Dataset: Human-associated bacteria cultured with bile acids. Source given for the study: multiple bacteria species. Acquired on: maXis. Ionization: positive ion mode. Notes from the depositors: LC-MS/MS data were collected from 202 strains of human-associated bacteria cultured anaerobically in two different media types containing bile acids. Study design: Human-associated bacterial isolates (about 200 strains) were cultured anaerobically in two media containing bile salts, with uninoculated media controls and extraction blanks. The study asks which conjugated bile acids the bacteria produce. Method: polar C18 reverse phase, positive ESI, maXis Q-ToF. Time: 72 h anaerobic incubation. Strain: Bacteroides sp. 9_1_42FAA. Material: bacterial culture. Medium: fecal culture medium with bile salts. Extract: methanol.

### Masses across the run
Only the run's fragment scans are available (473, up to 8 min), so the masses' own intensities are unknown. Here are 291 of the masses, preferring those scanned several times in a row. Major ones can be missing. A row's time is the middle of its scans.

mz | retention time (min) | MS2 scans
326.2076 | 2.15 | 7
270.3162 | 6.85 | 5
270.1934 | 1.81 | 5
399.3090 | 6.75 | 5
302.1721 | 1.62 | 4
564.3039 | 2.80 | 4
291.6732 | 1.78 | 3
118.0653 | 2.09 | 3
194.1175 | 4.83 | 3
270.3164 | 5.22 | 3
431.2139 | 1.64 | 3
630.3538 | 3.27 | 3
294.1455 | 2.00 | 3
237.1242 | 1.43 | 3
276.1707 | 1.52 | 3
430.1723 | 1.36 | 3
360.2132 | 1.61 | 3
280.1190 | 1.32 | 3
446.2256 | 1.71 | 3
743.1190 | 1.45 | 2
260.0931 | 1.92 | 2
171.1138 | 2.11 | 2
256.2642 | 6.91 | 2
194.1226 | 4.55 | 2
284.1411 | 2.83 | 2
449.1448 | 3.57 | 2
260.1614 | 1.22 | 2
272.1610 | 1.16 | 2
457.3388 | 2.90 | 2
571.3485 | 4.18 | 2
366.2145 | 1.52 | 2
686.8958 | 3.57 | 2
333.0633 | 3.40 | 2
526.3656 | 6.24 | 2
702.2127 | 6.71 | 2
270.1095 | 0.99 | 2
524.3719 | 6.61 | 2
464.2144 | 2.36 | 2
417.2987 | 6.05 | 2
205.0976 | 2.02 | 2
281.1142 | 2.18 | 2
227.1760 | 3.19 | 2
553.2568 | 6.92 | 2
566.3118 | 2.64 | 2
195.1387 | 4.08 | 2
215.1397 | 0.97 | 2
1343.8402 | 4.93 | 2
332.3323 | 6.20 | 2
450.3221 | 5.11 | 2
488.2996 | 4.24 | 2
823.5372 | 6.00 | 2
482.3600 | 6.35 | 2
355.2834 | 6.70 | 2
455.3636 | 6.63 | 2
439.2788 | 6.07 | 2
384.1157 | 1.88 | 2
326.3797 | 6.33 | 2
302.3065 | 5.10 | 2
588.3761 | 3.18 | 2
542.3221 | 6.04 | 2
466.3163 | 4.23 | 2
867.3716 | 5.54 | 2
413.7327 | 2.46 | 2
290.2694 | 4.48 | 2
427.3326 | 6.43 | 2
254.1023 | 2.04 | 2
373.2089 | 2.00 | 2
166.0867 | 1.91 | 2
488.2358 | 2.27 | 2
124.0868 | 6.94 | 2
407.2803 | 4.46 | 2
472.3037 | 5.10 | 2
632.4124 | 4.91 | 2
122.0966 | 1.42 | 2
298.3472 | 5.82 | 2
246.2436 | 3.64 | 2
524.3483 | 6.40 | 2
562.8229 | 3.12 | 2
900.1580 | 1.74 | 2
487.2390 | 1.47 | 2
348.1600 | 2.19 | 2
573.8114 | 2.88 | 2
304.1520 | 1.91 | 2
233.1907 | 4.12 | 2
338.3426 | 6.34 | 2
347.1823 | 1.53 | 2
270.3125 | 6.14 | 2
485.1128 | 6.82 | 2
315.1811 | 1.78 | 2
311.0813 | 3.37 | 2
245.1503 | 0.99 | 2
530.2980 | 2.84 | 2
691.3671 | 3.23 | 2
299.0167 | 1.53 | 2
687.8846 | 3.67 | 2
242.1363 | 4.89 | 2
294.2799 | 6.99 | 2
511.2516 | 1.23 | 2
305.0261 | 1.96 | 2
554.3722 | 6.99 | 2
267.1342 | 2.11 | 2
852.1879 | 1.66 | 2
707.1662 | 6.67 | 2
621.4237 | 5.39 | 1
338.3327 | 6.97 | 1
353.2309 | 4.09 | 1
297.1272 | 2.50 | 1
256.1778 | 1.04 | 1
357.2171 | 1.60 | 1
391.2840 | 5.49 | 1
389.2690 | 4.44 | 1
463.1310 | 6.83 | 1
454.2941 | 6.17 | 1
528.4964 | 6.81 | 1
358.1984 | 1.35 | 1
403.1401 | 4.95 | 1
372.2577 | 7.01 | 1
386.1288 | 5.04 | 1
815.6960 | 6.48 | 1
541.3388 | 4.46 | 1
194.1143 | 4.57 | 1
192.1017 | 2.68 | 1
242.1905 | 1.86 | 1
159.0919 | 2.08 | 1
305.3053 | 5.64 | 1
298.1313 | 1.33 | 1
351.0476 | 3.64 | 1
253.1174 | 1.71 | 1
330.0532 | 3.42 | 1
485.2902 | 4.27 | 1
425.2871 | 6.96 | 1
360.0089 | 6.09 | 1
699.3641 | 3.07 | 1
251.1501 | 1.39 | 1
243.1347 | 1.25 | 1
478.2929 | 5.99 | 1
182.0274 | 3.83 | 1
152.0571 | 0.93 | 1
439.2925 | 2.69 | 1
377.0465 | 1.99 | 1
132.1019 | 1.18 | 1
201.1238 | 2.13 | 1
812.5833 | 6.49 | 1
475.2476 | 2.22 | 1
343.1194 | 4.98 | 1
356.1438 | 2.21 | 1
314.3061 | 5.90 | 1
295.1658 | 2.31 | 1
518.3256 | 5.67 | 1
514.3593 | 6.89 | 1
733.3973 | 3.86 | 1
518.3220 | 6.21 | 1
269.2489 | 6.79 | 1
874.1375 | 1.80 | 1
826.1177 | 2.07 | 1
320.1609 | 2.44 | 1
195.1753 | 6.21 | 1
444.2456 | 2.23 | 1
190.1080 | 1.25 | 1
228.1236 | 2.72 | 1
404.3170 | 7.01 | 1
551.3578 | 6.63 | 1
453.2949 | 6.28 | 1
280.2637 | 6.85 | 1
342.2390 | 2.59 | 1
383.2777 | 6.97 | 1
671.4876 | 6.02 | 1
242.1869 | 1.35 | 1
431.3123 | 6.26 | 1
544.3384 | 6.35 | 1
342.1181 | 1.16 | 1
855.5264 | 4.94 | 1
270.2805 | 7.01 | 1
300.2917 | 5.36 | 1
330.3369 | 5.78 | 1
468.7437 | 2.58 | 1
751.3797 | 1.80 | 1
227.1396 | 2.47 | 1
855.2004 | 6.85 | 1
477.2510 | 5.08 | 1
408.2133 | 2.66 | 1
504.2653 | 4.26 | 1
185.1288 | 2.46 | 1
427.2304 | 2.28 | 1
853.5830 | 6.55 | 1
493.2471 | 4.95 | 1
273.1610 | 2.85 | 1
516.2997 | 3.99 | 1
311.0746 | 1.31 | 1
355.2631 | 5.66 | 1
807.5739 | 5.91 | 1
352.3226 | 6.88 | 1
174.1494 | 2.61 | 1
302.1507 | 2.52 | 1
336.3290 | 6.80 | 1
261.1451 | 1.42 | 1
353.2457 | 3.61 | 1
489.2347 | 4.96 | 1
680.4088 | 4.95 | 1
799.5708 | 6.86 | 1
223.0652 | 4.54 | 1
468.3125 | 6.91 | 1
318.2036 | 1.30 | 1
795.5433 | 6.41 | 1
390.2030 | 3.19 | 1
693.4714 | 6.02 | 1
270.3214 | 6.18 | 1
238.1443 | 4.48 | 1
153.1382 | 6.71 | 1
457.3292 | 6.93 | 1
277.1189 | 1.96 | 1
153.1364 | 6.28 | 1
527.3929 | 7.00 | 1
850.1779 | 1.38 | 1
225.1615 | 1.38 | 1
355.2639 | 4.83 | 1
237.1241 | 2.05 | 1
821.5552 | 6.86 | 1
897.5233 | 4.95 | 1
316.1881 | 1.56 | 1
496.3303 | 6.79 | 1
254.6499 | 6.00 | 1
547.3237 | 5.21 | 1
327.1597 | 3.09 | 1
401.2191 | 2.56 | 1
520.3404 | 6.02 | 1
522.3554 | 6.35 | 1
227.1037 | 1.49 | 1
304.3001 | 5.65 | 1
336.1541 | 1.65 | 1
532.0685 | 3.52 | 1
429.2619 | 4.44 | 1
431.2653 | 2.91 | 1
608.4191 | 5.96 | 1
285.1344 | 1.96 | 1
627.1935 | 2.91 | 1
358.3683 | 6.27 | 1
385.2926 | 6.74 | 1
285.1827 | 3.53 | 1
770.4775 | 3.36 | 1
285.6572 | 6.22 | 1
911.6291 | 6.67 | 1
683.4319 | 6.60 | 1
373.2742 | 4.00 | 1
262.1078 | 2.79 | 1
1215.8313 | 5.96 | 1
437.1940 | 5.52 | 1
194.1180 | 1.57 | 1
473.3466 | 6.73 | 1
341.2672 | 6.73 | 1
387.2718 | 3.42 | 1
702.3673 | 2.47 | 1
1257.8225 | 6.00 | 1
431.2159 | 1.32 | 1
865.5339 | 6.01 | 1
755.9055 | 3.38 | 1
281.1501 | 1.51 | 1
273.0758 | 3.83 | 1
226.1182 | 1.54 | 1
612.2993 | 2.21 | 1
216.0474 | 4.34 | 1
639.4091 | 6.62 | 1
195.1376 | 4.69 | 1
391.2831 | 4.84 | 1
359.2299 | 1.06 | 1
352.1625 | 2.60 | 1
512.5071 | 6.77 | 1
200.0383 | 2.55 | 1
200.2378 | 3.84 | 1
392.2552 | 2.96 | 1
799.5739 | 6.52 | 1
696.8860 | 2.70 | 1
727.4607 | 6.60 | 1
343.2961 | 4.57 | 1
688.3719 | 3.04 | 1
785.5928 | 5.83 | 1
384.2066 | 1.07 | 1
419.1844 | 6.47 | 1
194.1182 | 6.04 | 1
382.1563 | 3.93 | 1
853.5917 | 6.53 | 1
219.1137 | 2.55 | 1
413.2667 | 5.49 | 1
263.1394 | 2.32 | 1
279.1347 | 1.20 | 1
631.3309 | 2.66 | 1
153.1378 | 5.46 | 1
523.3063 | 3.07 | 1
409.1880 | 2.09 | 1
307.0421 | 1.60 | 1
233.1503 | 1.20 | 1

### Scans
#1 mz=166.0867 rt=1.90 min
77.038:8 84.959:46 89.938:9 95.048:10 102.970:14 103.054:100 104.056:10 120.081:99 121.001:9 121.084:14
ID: Likely Phenylalanine, NC(Cc1ccccc1)C(=O)O (C9H11NO2, [M+H]+). (p = 0.85). Likely class: Carboxylic acids and derivatives. This scan alone may not settle the call.
Peak formulas, by exact mass:
- m/z 77.038 C6H5+ phenyl
- m/z 95.048 C6H7O+ (loss of C3H5NO)
- m/z 103.054 C8H7+ (loss of CH5NO2)
- m/z 120.081 C8H10N+ phenylalanine immonium
Chance of each structure for C9H11NO2 [M+H]+:
- Phenylalanine, NC(Cc1ccccc1)C(=O)O (85%)
- not listed (15%)

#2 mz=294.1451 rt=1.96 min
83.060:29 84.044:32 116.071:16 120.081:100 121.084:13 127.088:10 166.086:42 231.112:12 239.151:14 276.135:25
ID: Likely Gln-Phe, NC(=O)CCC(N)C(=O)NC(Cc1ccccc1)C(=O)O or a close isomer (C14H19N3O4, [M+H]+). (p = 0.72). Likely class: Carboxylic acids and derivatives.
Peak formulas, by exact mass:
- m/z 83.060 C4H7N2+
- m/z 84.044 C4H6NO+
- m/z 116.071 C5H10NO2+
- m/z 120.081 C8H10N+
- m/z 166.086 C9H12NO2+
- m/z 231.112 C13H15N2O2+ (loss of CH5NO2)
- m/z 276.135 C14H18N3O3+ (loss of H2O)

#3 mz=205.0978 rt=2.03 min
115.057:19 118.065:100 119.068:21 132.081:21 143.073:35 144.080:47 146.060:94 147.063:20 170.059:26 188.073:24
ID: C11H12N2O2, [M+H]+: Tryptophan or an isomer (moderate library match). NC(Cc1c[nH]c2ccccc12)C(=O)O. Class: Organoheterocyclic compounds / Indoles and derivatives.
Peak formulas, by exact mass:
- m/z 118.065 C8H8N+ (loss of C3H5NO2)
- m/z 132.081 C9H10N+ (loss of C2H3NO2)
- m/z 143.073 C10H9N+•
- m/z 144.080 C10H10N+ (loss of CH3NO2)
- m/z 146.060 C9H8NO+ (loss of C2H5NO)
- m/z 170.059 C11H8NO+ (loss of H2O + NH3)

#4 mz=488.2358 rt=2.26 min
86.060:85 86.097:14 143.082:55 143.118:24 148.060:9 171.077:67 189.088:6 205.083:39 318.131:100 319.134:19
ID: Tentatively CC(C)CC(NC(=O)CN)C(=O)N1CC(O)CC1C(=O)NCC(=O)NC(CCC(=O)O)C(=O)O or a related isomer (C20H33N5O9, [M+H]+). (p = 0.52).
Peak formulas, by exact mass:
- m/z 86.060 C4H8NO+
- m/z 86.097 C5H12N+
- m/z 143.082 C6H11N2O2+
- m/z 143.118 C7H15N2O+
- m/z 148.060 C5H10NO4+
- m/z 171.077 C7H11N2O3+
- m/z 189.088 C7H13N2O4+
- m/z 205.083 C7H13N2O5+
- m/z 318.131 C12H20N3O7+
Chance of each structure for C20H33N5O9 [M+H]+:
- CC(C)CC(NC(=O)CN)C(=O)N1CC(O)CC1C(=O)NCC(=O)NC(CCC(=O)O)C(=O)O (41%)
- CCC(C)C(NC(=O)CN)C(=O)N1CC(O)CC1C(=O)NCC(=O)NC(CCC(=O)O)C(=O)O (in silico) (4%)
- not listed (55%)

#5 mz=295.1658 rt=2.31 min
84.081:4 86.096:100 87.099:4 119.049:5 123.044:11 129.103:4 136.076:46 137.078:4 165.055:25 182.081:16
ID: Tentatively H-Leu-Tyr-OH, CC(C)CC(N)C(=O)NC(Cc1ccc(O)cc1)C(=O)O or a related isomer (C15H22N2O4, [M+H]+). (p = 0.57). Likely class: Carboxylic acids and derivatives.
Peak formulas, by exact mass:
- m/z 86.096 C5H12N+
- m/z 119.049 C8H7O+
- m/z 123.044 C7H7O2+
- m/z 136.076 C8H10NO+
- m/z 165.055 C9H9O3+
- m/z 182.081 C9H12NO3+

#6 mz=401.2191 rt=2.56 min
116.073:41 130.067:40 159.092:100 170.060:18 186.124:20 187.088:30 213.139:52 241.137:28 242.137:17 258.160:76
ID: Likely CC(C)C(NC(=O)C(N)Cc1c[nH]c2ccccc12)C(=O)N1CCCC1C(=O)O or a close isomer (C21H28N4O4, [M+H]+). (p = 0.71). Likely class: Carboxylic acids and derivatives.
Peak formulas, by exact mass:
- m/z 159.092 C10H11N2+
- m/z 170.060 C11H8NO+
- m/z 186.124 C8H16N3O2+
- m/z 187.088 C11H11N2O+
- m/z 213.139 C14H17N2+
- m/z 242.137 C10H18N4O3+•
- m/z 258.160 C15H20N3O+

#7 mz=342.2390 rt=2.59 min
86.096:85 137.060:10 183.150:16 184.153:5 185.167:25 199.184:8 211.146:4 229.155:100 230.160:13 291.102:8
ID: Tentatively diprotin A, CCC(C)C(N)C(=O)N1CCCC1C(=O)NC(C(=O)O)C(C)CC or a related isomer (C17H31N3O4, [M+H]+). (p = 0.59). Likely class: Carboxylic acids and derivatives.
Peak formulas, by exact mass:
- m/z 86.096 C5H12N+
- m/z 137.060 C8H9O2+
- m/z 183.150 C10H19N2O+
- m/z 211.146 C11H19N2O2+
- m/z 229.155 C11H21N2O3+
Chance of each structure for C17H31N3O4 [M+H]+:
- diprotin A, CCC(C)C(N)C(=O)N1CCCC1C(=O)NC(C(=O)O)C(C)CC (15%)
- not listed (85%)

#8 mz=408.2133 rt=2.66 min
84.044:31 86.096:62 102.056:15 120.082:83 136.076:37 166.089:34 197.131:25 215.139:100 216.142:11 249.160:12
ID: Tentatively Glu-Leu-Phe, CC(C)CC(NC(=O)C(N)CCC(=O)O)C(=O)NC(Cc1ccccc1)C(=O)O or a related isomer (C20H29N3O6, [M+H]+). (p = 0.55). Likely class: Polypeptides.
Peak formulas, by exact mass:
- m/z 84.044 C4H6NO+
- m/z 86.096 C5H12N+
- m/z 102.056 C4H8NO2+
- m/z 120.082 C8H10N+
- m/z 136.076 C8H10NO+
- m/z 215.139 C10H19N2O3+
- m/z 249.160 C14H21N2O2+

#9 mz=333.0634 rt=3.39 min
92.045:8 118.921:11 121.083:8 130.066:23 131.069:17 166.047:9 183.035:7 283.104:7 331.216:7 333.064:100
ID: Likely Sulfadimethoxine, COc1cc(NS(=O)(=O)c2ccc(N)cc2)nc(OC)n1 or a close isomer (C12H14N4O4S, [M+Na]+). This ion alone may not settle the call. (p = 0.80).
Peak formulas, by exact mass:
- m/z 130.066 C9H8N+
- m/z 166.047 C6H9NNaO3+
- m/z 333.064 C12H14N4NaO4S+ (precursor)

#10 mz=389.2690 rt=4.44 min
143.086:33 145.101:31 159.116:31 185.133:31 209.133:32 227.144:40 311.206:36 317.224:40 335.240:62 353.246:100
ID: Likely 7-Ketodeoxycholic acid, CC(CCC(=O)O)C1CCC2C3C(=O)CC4CC(O)CCC4(C)C3CC(O)C12C (C24H38O5, [M+H-H2O]+). (p = 0.70). Likely class: Steroids and steroid derivatives.
Peak formulas, by exact mass:
- m/z 143.086 C11H11+
- m/z 145.101 C11H13+
- m/z 159.116 C12H15+
- m/z 185.133 C14H17+
- m/z 209.133 C16H17+
- m/z 227.144 C16H19O+
- m/z 353.246 C24H33O2+ (loss of 2 H2O)
Chance of each structure:
- 7-Ketodeoxycholic acid, CC(CCC(=O)O)C1CCC2C3C(=O)CC4CC(O)CCC4(C)C3CC(O)C12C as [M+H-H2O]+ (70%)
- 9(11),(5beta)-Cholenic acid-3alpha-ol-12-one, CC(CCC(=O)O)C1CCC2C3CCC4CC(O)CCC4(C)C3=CC(=O)C12C as [M+H]+ (4%)
- not listed (26%)

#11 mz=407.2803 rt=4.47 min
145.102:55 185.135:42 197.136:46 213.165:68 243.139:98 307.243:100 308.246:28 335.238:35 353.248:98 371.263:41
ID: Likely 3-alpha-7-beta-12-keto, CC(CCC(=O)O)C1CCC2C3C(O)CC4CC(O)CCC4(C)C3CC(=O)C12C (C24H38O5, [M+H]+). (p = 0.78). Likely class: Steroids and steroid derivatives.
Peak formulas, by exact mass:
- m/z 145.102 C11H13+
- m/z 213.165 C16H21+
- m/z 307.243 C23H31+
- m/z 335.238 C24H31O+
- m/z 353.248 C24H33O2+ (loss of 3 H2O)
Chance of each structure for C24H38O5 [M+H]+:
- 3-alpha-7-beta-12-keto, CC(CCC(=O)O)C1CCC2C3C(O)CC4CC(O)CCC4(C)C3CC(=O)C12C (78%)
- CC(CCC(=O)O)C1CC(=O)C2C3CCC4CC(O)CCC4(C)C3CC(O)C12C (3%)
- not listed (19%)

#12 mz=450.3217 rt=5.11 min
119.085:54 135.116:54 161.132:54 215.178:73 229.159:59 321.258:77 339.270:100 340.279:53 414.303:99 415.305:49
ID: Likely Glycoursodeoxycholic acid, CC(CCC(=O)NCC(=O)O)C1CCC2C3C(O)CC4CC(O)CCC4(C)C3CCC12C (C26H43NO5, [M+H]+). (p = 0.80). Likely class: Steroids and steroid derivatives.
Peak formulas, by exact mass:
- m/z 119.085 C9H11+
- m/z 135.116 C10H15+
- m/z 161.132 C12H17+
- m/z 229.159 C16H21O+
- m/z 321.258 C24H33+
- m/z 339.270 C24H35O+
- m/z 414.303 C26H40NO3+ (loss of 2 H2O)
Chance of each structure for C26H43NO5 [M+H]+:
- Glycoursodeoxycholic acid, CC(CCC(=O)NCC(=O)O)C1CCC2C3C(O)CC4CC(O)CCC4(C)C3CCC12C (80%)
- glycodeoxycholic acid, CC(CCC(=O)NCC(=O)O)C1CCC2C3CCC4CC(O)CCC4(C)C3CC(O)C12C (3%)
- not listed (17%)

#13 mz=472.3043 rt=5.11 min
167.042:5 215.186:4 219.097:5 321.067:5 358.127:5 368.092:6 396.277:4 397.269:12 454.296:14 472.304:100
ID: Comes out with scan 12, and together they fit one molecule, C26H43NO5, as [M+H]+ there and [M+Na]+ here. From this scan alone: Tentatively glycodeoxycholic acid, CC(CCC(=O)NCC(=O)O)C1CCC2C3CCC4CC(O)CCC4(C)C3CC(O)C12C or a related isomer (C26H43NO5, [M+Na]+).

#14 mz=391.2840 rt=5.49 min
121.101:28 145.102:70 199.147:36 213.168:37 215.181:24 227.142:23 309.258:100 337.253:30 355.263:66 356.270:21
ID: Tentatively 12-Ketolithocholic acid, CC(CCC(=O)O)C1CCC2C3CCC4CC(O)CCC4(C)C3CC(=O)C12C or a related isomer (C24H38O4, [M+H]+). (p = 0.56). Likely class: Steroids and steroid derivatives.
Peak formulas, by exact mass:
- m/z 121.101 C9H13+
- m/z 145.102 C11H13+
- m/z 309.258 C23H33+
- m/z 337.253 C24H33O+ (loss of 3 H2O)
- m/z 355.263 C24H35O2+ (loss of 2 H2O)
- m/z 356.270 C24H36O2+•
Chance of each structure for C24H38O4 [M+H]+:
- 12-Ketolithocholic acid, CC(CCC(=O)O)C1CCC2C3CCC4CC(O)CCC4(C)C3CC(=O)C12C (26%)
- 3a,7k-chenodeoxy-cholic-acid, CC(CCC(=O)O)C1CCC2C3C(=O)CC4CC(O)CCC4(C)C3CCC12C (11%)
- 12alpha-hydroxy-3-oxo-5beta-cholan-24-oate, CC(CCC(=O)O)C1CCC2C3CCC4CC(=O)CCC4(C)C3CC(O)C12C (8%)
- 3beta-Hydroxy-11-oxo-5beta-cholan-24-oic Acid, CC(CCC(=O)O)C1CCC2C3CCC4CC(O)CCC4(C)C3C(=O)CC12C (5%)
- not listed (50%)

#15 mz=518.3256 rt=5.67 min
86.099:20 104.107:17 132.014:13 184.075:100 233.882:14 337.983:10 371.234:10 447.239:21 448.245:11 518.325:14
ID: Level 3: LPC 18:3 | C26H48NO7P | [M+H]+. Double-bond position and branching are not determined.
Peak formulas, by exact mass:
- m/z 104.107 C5H14NO+
- m/z 184.075 C5H15NO4P+
- m/z 371.234 C20H36O4P+
- m/z 447.239 C21H38NO7P+•
- m/z 448.245 C21H39NO7P+ (loss of C5H10)
- m/z 518.325 C26H49NO7P+ (precursor)

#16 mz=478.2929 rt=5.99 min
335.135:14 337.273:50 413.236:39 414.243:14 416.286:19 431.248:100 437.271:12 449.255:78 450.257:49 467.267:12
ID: Lipid: LPE 18:2 (C23H44NO7P, [M+H]+).
Peak formulas, by exact mass:
- m/z 337.273 C21H37O3+
- m/z 414.243 C21H37NO5P+

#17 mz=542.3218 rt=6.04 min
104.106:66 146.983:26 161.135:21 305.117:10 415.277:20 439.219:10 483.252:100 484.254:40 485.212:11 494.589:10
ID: A weak lead: LPC 18:2, C26H50NO7P, [M+Na]+. (p = 0.58).
Peak formulas, by exact mass:
- m/z 104.106 C5H14NO+
- m/z 146.983 C2H5NaO4P+
- m/z 305.117 C13H22O6P+
- m/z 483.252 C23H41NaO7P+ (loss of C3H9N)

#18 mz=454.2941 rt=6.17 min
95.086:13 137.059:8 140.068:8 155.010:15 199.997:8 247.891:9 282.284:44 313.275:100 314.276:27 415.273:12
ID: Level 3: LPE 16:0 | C21H44NO7P | [M+H]+.
Peak formulas, by exact mass:
- m/z 95.086 C7H11+
- m/z 137.059 C8H9O2+
- m/z 155.010 C3H8O5P+
- m/z 199.997 C3H7NO7P+
- m/z 313.275 C19H37O3+

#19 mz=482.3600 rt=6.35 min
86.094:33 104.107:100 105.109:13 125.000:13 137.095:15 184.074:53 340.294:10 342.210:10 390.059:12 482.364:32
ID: Likely the lipid LPC O-16:0 (C24H52NO6P, [M+H]+). This scan alone may not settle the call. (p = 0.84).
Peak formulas, by exact mass:
- m/z 104.107 C5H14NO+
- m/z 125.000 C2H6O4P+
- m/z 184.074 C5H15NO4P+
- m/z 482.364 C24H53NO6P+ (precursor)

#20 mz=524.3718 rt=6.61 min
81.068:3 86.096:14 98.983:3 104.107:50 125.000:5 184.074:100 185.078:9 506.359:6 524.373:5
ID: Lipid: LPC 18:0 (C26H54NO7P, [M+H]+).
Peak formulas, by exact mass:
- m/z 86.096 C5H12N+
- m/z 104.107 C5H14NO+
- m/z 125.000 C2H6O4P+
- m/z 184.074 C5H15NO4P+
- m/z 506.359 C26H53NO6P+ (loss of H2O)
- m/z 524.373 C26H55NO7P+ (precursor)

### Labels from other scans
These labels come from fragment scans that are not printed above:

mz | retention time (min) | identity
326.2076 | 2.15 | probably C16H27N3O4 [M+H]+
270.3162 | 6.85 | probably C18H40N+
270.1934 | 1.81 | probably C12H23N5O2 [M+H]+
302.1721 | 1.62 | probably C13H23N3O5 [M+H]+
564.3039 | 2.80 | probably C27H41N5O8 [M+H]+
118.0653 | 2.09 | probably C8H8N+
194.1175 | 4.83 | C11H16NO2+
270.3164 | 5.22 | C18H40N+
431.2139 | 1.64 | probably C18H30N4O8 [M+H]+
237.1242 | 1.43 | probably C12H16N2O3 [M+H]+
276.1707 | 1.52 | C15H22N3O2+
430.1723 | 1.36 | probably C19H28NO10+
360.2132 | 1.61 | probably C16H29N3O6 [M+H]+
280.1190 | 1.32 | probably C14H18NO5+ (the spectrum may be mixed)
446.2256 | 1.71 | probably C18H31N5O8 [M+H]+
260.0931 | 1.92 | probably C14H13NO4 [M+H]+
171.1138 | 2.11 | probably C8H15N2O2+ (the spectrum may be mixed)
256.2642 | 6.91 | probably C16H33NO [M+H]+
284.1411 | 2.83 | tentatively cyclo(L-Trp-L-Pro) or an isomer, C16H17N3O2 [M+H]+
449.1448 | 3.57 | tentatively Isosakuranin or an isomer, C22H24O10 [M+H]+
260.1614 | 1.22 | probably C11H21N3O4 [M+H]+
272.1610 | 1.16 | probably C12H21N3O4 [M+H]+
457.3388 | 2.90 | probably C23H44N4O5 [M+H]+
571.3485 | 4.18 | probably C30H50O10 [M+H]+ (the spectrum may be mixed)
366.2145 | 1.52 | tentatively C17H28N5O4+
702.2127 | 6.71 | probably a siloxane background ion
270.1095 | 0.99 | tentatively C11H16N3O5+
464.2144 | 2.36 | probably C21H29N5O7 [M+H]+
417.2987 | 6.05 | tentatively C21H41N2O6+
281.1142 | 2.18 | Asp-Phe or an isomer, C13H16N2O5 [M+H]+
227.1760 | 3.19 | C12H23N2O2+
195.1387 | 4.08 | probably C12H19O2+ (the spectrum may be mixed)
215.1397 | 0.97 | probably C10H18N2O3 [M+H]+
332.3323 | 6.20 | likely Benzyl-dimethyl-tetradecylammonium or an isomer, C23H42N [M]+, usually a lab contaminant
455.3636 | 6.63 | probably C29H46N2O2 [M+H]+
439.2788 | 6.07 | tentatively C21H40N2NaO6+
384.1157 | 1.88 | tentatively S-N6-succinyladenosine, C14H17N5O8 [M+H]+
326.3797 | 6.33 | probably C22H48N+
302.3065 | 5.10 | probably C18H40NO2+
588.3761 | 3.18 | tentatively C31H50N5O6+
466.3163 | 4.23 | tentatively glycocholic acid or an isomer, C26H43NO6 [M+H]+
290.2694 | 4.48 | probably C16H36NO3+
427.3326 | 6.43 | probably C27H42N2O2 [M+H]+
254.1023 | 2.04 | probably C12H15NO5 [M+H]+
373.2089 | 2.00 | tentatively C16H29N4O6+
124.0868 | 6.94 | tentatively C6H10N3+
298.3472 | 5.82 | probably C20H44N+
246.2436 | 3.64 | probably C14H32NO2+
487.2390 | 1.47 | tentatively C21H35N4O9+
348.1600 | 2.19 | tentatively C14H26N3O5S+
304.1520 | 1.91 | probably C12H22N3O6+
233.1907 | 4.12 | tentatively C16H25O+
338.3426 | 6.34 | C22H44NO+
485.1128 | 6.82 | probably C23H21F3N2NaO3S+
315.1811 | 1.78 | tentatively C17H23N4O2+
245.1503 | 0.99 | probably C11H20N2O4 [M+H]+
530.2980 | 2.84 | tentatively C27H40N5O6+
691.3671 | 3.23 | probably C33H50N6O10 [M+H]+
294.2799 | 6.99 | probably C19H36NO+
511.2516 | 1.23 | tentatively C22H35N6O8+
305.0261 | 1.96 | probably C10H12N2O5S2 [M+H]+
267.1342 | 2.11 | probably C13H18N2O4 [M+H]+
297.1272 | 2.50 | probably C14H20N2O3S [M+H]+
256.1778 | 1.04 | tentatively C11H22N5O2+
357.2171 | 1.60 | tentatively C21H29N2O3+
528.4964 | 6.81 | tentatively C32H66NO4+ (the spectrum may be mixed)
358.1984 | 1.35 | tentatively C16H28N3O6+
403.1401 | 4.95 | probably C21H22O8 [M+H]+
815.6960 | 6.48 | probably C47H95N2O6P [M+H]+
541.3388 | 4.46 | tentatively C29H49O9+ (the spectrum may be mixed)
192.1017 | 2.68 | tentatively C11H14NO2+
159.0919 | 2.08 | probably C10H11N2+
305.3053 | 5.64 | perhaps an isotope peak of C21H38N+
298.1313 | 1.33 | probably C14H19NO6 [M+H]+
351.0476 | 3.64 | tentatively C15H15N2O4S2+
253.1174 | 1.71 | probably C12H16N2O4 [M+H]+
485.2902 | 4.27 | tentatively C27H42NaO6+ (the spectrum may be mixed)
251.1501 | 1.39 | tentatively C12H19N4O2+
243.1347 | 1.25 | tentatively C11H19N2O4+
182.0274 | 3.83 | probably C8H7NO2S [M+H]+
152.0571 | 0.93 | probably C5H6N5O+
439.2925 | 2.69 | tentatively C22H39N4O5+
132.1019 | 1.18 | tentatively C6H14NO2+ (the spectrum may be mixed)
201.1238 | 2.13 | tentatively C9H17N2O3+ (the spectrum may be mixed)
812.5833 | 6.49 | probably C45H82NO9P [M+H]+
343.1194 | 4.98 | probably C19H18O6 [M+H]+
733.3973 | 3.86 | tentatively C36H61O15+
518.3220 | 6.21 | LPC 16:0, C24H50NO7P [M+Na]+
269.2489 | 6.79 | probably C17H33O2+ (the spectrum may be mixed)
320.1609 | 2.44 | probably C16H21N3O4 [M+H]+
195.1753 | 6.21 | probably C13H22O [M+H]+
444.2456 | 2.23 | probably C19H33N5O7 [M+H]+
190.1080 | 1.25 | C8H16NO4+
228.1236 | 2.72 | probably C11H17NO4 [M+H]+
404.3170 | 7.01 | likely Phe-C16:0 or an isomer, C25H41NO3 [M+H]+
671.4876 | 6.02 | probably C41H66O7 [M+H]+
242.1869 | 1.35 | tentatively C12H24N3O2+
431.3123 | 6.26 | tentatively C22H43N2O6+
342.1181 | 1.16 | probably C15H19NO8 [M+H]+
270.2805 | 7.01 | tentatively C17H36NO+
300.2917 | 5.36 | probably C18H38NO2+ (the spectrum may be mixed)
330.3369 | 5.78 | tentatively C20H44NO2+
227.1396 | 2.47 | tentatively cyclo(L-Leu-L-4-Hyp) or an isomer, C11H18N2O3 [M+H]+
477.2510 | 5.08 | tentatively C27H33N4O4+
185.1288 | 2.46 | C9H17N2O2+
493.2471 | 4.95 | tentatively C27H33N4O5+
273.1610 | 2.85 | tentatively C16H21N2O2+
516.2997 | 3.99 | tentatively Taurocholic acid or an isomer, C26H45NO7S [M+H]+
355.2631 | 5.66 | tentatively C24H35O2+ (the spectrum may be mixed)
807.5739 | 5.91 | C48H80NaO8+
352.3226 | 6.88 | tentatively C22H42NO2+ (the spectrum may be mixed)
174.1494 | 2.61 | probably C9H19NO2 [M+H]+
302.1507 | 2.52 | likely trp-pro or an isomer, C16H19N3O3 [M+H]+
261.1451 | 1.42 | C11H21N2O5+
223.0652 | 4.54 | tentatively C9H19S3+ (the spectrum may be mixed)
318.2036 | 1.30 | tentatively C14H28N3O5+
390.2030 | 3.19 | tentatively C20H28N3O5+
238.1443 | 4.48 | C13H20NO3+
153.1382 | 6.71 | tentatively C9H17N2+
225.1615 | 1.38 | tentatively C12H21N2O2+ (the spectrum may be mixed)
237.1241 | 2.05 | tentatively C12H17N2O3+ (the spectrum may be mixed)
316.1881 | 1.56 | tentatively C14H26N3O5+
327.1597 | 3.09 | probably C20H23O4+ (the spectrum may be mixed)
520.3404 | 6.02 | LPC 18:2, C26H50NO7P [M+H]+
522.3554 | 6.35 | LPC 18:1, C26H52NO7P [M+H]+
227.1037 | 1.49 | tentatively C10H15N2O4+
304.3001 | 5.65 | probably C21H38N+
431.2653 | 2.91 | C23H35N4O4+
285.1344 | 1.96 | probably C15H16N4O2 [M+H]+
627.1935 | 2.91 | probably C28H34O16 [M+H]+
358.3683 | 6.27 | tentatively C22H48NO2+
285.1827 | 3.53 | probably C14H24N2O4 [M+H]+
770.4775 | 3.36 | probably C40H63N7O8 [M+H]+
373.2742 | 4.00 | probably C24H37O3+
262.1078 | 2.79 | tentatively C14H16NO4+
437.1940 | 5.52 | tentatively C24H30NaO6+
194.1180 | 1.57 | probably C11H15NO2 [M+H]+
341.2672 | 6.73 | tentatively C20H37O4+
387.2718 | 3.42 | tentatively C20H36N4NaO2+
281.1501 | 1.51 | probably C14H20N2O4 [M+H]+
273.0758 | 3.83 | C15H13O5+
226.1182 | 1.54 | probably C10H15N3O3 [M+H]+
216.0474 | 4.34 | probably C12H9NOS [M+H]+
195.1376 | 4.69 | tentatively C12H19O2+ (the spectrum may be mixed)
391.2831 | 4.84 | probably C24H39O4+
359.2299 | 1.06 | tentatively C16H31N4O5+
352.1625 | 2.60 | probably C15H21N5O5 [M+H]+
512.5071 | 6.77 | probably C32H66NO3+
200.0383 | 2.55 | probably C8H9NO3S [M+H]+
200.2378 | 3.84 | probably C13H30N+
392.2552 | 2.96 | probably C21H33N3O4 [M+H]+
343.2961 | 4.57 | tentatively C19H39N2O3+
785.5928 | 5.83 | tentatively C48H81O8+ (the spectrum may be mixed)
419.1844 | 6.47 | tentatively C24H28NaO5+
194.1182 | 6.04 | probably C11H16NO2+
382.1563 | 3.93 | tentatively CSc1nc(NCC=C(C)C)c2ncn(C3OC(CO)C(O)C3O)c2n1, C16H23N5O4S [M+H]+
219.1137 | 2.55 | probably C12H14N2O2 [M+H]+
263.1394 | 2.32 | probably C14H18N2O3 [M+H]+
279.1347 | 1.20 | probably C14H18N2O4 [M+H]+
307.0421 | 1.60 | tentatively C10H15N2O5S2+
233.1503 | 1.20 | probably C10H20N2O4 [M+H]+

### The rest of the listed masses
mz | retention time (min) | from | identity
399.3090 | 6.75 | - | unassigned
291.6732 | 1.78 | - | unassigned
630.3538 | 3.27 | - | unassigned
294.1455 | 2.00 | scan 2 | likely Gln-Phe or an isomer, C14H19N3O4 [M+H]+
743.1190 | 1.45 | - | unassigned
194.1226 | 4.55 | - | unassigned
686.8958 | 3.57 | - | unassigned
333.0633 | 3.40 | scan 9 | likely Sulfadimethoxine or an isomer, C12H14N4O4S [M+Na]+, often an added standard
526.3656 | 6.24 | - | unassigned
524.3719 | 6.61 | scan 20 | LPC 18:0, C26H54NO7P [M+H]+
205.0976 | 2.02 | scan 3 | tentatively Tryptophan or an isomer, C11H12N2O2 [M+H]+
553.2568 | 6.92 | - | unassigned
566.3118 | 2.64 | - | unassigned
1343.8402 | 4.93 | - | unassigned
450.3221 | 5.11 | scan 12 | likely Glycoursodeoxycholic acid, C26H43NO5 [M+H]+
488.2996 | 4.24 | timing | probably [M+Na]+ of the molecule that gives 466.3163 (tentatively glycocholic acid or an isomer)
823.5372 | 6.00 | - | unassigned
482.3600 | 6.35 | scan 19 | likely LPC O-16:0, C24H52NO6P [M+H]+
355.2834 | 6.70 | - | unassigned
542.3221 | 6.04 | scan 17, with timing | probably [M+Na]+ of the molecule that gives 520.3404 (LPC 18:2)
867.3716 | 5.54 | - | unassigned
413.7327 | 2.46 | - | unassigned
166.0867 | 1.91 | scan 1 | likely Phenylalanine, C9H11NO2 [M+H]+
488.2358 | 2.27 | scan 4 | tentatively CC(C)CC(NC(=O)CN)C(=O)N1CC(O)CC1C(=O)NCC(=O)NC(CCC(=O)O)C(=O)O or an isomer, C20H33N5O9 [M+H]+
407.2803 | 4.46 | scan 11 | likely 3-alpha-7-beta-12-keto, C24H38O5 [M+H]+
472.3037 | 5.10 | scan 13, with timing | tentatively glycodeoxycholic acid or an isomer, C26H43NO5 [M+Na]+, though it may just be [M+Na]+ of the molecule that gives 450.3221 (likely Glycoursodeoxycholic acid)
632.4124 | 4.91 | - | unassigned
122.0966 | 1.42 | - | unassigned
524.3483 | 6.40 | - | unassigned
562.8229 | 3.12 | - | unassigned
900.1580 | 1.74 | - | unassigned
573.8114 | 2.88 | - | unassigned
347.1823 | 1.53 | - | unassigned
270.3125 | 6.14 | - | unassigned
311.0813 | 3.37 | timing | probably [M+H]+ of the molecule that gives 333.0633 (likely Sulfadimethoxine or an isomer), often an added standard
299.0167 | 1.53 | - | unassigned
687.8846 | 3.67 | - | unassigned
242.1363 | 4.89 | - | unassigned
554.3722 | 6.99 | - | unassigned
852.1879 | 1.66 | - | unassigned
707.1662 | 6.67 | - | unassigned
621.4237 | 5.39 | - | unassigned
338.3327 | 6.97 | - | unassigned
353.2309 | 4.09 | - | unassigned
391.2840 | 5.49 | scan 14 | tentatively 12-Ketolithocholic acid or an isomer, C24H38O4 [M+H]+
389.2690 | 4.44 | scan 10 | likely 7-Ketodeoxycholic acid, C24H38O5 [M+H-H2O]+
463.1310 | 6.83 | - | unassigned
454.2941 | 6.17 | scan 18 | LPE 16:0, C21H44NO7P [M+H]+
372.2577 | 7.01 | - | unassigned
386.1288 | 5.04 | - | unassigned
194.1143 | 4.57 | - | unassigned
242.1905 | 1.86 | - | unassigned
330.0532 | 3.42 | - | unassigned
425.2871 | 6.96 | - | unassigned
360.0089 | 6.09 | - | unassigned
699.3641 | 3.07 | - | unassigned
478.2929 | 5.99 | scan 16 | LPE 18:2, C23H44NO7P [M+H]+
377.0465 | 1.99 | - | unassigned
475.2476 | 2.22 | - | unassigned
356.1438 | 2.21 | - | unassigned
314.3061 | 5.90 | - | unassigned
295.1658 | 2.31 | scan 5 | tentatively H-Leu-Tyr-OH or an isomer, C15H22N2O4 [M+H]+
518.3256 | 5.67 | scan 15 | LPC 18:3, C26H48NO7P [M+H]+
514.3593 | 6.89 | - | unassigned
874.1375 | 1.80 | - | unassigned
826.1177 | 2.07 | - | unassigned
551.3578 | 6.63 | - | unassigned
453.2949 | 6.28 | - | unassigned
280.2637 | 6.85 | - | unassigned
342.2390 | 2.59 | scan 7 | tentatively diprotin A or an isomer, C17H31N3O4 [M+H]+
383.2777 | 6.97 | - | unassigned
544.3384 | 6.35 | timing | probably [M+Na]+ of the molecule that gives 522.3554 (LPC 18:1)
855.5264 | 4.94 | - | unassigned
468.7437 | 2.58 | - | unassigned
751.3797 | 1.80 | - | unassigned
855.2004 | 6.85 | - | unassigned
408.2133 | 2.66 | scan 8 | tentatively Glu-Leu-Phe or an isomer, C20H29N3O6 [M+H]+
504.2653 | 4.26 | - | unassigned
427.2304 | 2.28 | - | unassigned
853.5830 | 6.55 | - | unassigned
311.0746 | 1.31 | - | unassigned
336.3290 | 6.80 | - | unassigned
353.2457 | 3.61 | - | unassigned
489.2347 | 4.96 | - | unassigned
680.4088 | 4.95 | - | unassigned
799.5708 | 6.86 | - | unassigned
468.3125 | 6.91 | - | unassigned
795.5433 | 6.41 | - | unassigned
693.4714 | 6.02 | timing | probably [M+Na]+ of the molecule that gives 671.4876 (C41H66O7)
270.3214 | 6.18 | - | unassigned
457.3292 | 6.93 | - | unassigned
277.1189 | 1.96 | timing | probably [M+NH4]+ of the molecule that gives 260.0931 (C14H13NO4)
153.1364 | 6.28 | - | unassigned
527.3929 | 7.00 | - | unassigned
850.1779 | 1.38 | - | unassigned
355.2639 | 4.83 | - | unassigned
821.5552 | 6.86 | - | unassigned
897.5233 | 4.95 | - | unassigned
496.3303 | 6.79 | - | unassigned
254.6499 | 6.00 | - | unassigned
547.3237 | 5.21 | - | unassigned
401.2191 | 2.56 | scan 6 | likely CC(C)C(NC(=O)C(N)Cc1c[nH]c2ccccc12)C(=O)N1CCCC1C(=O)O or an isomer, C21H28N4O4 [M+H]+
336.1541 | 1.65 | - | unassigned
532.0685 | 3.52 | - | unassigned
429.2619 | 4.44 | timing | probably [M+Na]+ of the molecule that gives 407.2803 (likely 3-alpha-7-beta-12-keto)
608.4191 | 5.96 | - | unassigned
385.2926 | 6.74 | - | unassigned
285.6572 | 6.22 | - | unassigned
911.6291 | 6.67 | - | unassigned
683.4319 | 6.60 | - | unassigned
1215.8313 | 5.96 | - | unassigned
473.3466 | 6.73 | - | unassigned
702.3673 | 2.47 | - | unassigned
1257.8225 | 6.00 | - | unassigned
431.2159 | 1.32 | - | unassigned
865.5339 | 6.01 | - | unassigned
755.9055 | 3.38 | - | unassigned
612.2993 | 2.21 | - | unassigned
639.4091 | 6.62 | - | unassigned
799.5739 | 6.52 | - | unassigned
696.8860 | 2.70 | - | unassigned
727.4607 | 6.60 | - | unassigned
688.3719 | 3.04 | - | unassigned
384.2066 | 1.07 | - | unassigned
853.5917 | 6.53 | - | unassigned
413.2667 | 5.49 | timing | probably [M+Na]+ of the molecule that gives 391.2840 (tentatively 12-Ketolithocholic acid or an isomer)
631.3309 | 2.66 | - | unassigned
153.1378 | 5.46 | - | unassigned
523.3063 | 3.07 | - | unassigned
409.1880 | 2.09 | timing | probably [2M+H]+ of the molecule that gives 205.0976 (tentatively Tryptophan or an isomer)

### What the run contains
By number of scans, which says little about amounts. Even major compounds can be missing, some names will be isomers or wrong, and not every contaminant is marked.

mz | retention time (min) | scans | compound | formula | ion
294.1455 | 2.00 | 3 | likely Gln-Phe or an isomer | C14H19N3O4 | [M+H]+
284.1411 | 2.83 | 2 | tentatively cyclo(L-Trp-L-Pro) or an isomer | C16H17N3O2 | [M+H]+
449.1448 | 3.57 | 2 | tentatively Isosakuranin or an isomer | C22H24O10 | [M+H]+
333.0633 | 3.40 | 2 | likely Sulfadimethoxine or an isomer, often an added standard | C12H14N4O4S | [M+Na]+
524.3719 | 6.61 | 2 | LPC 18:0 | C26H54NO7P | [M+H]+
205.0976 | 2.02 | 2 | tentatively Tryptophan or an isomer | C11H12N2O2 | [M+H]+
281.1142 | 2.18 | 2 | Asp-Phe or an isomer | C13H16N2O5 | [M+H]+
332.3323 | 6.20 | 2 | likely Benzyl-dimethyl-tetradecylammonium or an isomer, usually a lab contaminant | C23H42N | [M]+
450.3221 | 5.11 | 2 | likely Glycoursodeoxycholic acid | C26H43NO5 | [M+H]+
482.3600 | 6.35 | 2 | likely LPC O-16:0 | C24H52NO6P | [M+H]+
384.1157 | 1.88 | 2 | tentatively S-N6-succinyladenosine | C14H17N5O8 | [M+H]+
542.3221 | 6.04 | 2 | LPC 18:2 | C26H50NO7P | probably [M+Na]+
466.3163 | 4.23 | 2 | tentatively glycocholic acid or an isomer | C26H43NO6 | [M+H]+
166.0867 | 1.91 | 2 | likely Phenylalanine | C9H11NO2 | [M+H]+
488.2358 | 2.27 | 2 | tentatively CC(C)CC(NC(=O)CN)C(=O)N1CC(O)CC1C(=O)NCC(=O)NC(CCC(=O)O)C(=O)O or an isomer | C20H33N5O9 | [M+H]+
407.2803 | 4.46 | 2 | likely 3-alpha-7-beta-12-keto | C24H38O5 | [M+H]+
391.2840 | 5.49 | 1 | tentatively 12-Ketolithocholic acid or an isomer | C24H38O4 | [M+H]+
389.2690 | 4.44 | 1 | likely 7-Ketodeoxycholic acid | C24H38O5 | [M+H-H2O]+
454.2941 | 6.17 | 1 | LPE 16:0 | C21H44NO7P | [M+H]+
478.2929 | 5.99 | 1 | LPE 18:2 | C23H44NO7P | [M+H]+
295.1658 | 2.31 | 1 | tentatively H-Leu-Tyr-OH or an isomer | C15H22N2O4 | [M+H]+
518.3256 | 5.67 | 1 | LPC 18:3 | C26H48NO7P | [M+H]+
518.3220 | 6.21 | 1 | LPC 16:0 | C24H50NO7P | [M+Na]+
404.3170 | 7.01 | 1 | likely Phe-C16:0 or an isomer | C25H41NO3 | [M+H]+
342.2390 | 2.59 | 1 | tentatively diprotin A or an isomer | C17H31N3O4 | [M+H]+
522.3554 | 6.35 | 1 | LPC 18:1 | C26H52NO7P | [M+H]+
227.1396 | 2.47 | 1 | tentatively cyclo(L-Leu-L-4-Hyp) or an isomer | C11H18N2O3 | [M+H]+
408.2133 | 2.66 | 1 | tentatively Glu-Leu-Phe or an isomer | C20H29N3O6 | [M+H]+
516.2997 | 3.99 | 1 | tentatively Taurocholic acid or an isomer | C26H45NO7S | [M+H]+
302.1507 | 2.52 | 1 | likely trp-pro or an isomer | C16H19N3O3 | [M+H]+
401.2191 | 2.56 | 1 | likely CC(C)C(NC(=O)C(N)Cc1c[nH]c2ccccc12)C(=O)N1CCCC1C(=O)O or an isomer | C21H28N4O4 | [M+H]+
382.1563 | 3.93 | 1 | tentatively CSc1nc(NCC=C(C)C)c2ncn(C3OC(CO)C(O)C3O)c2n1 | C16H23N5O4S | [M+H]+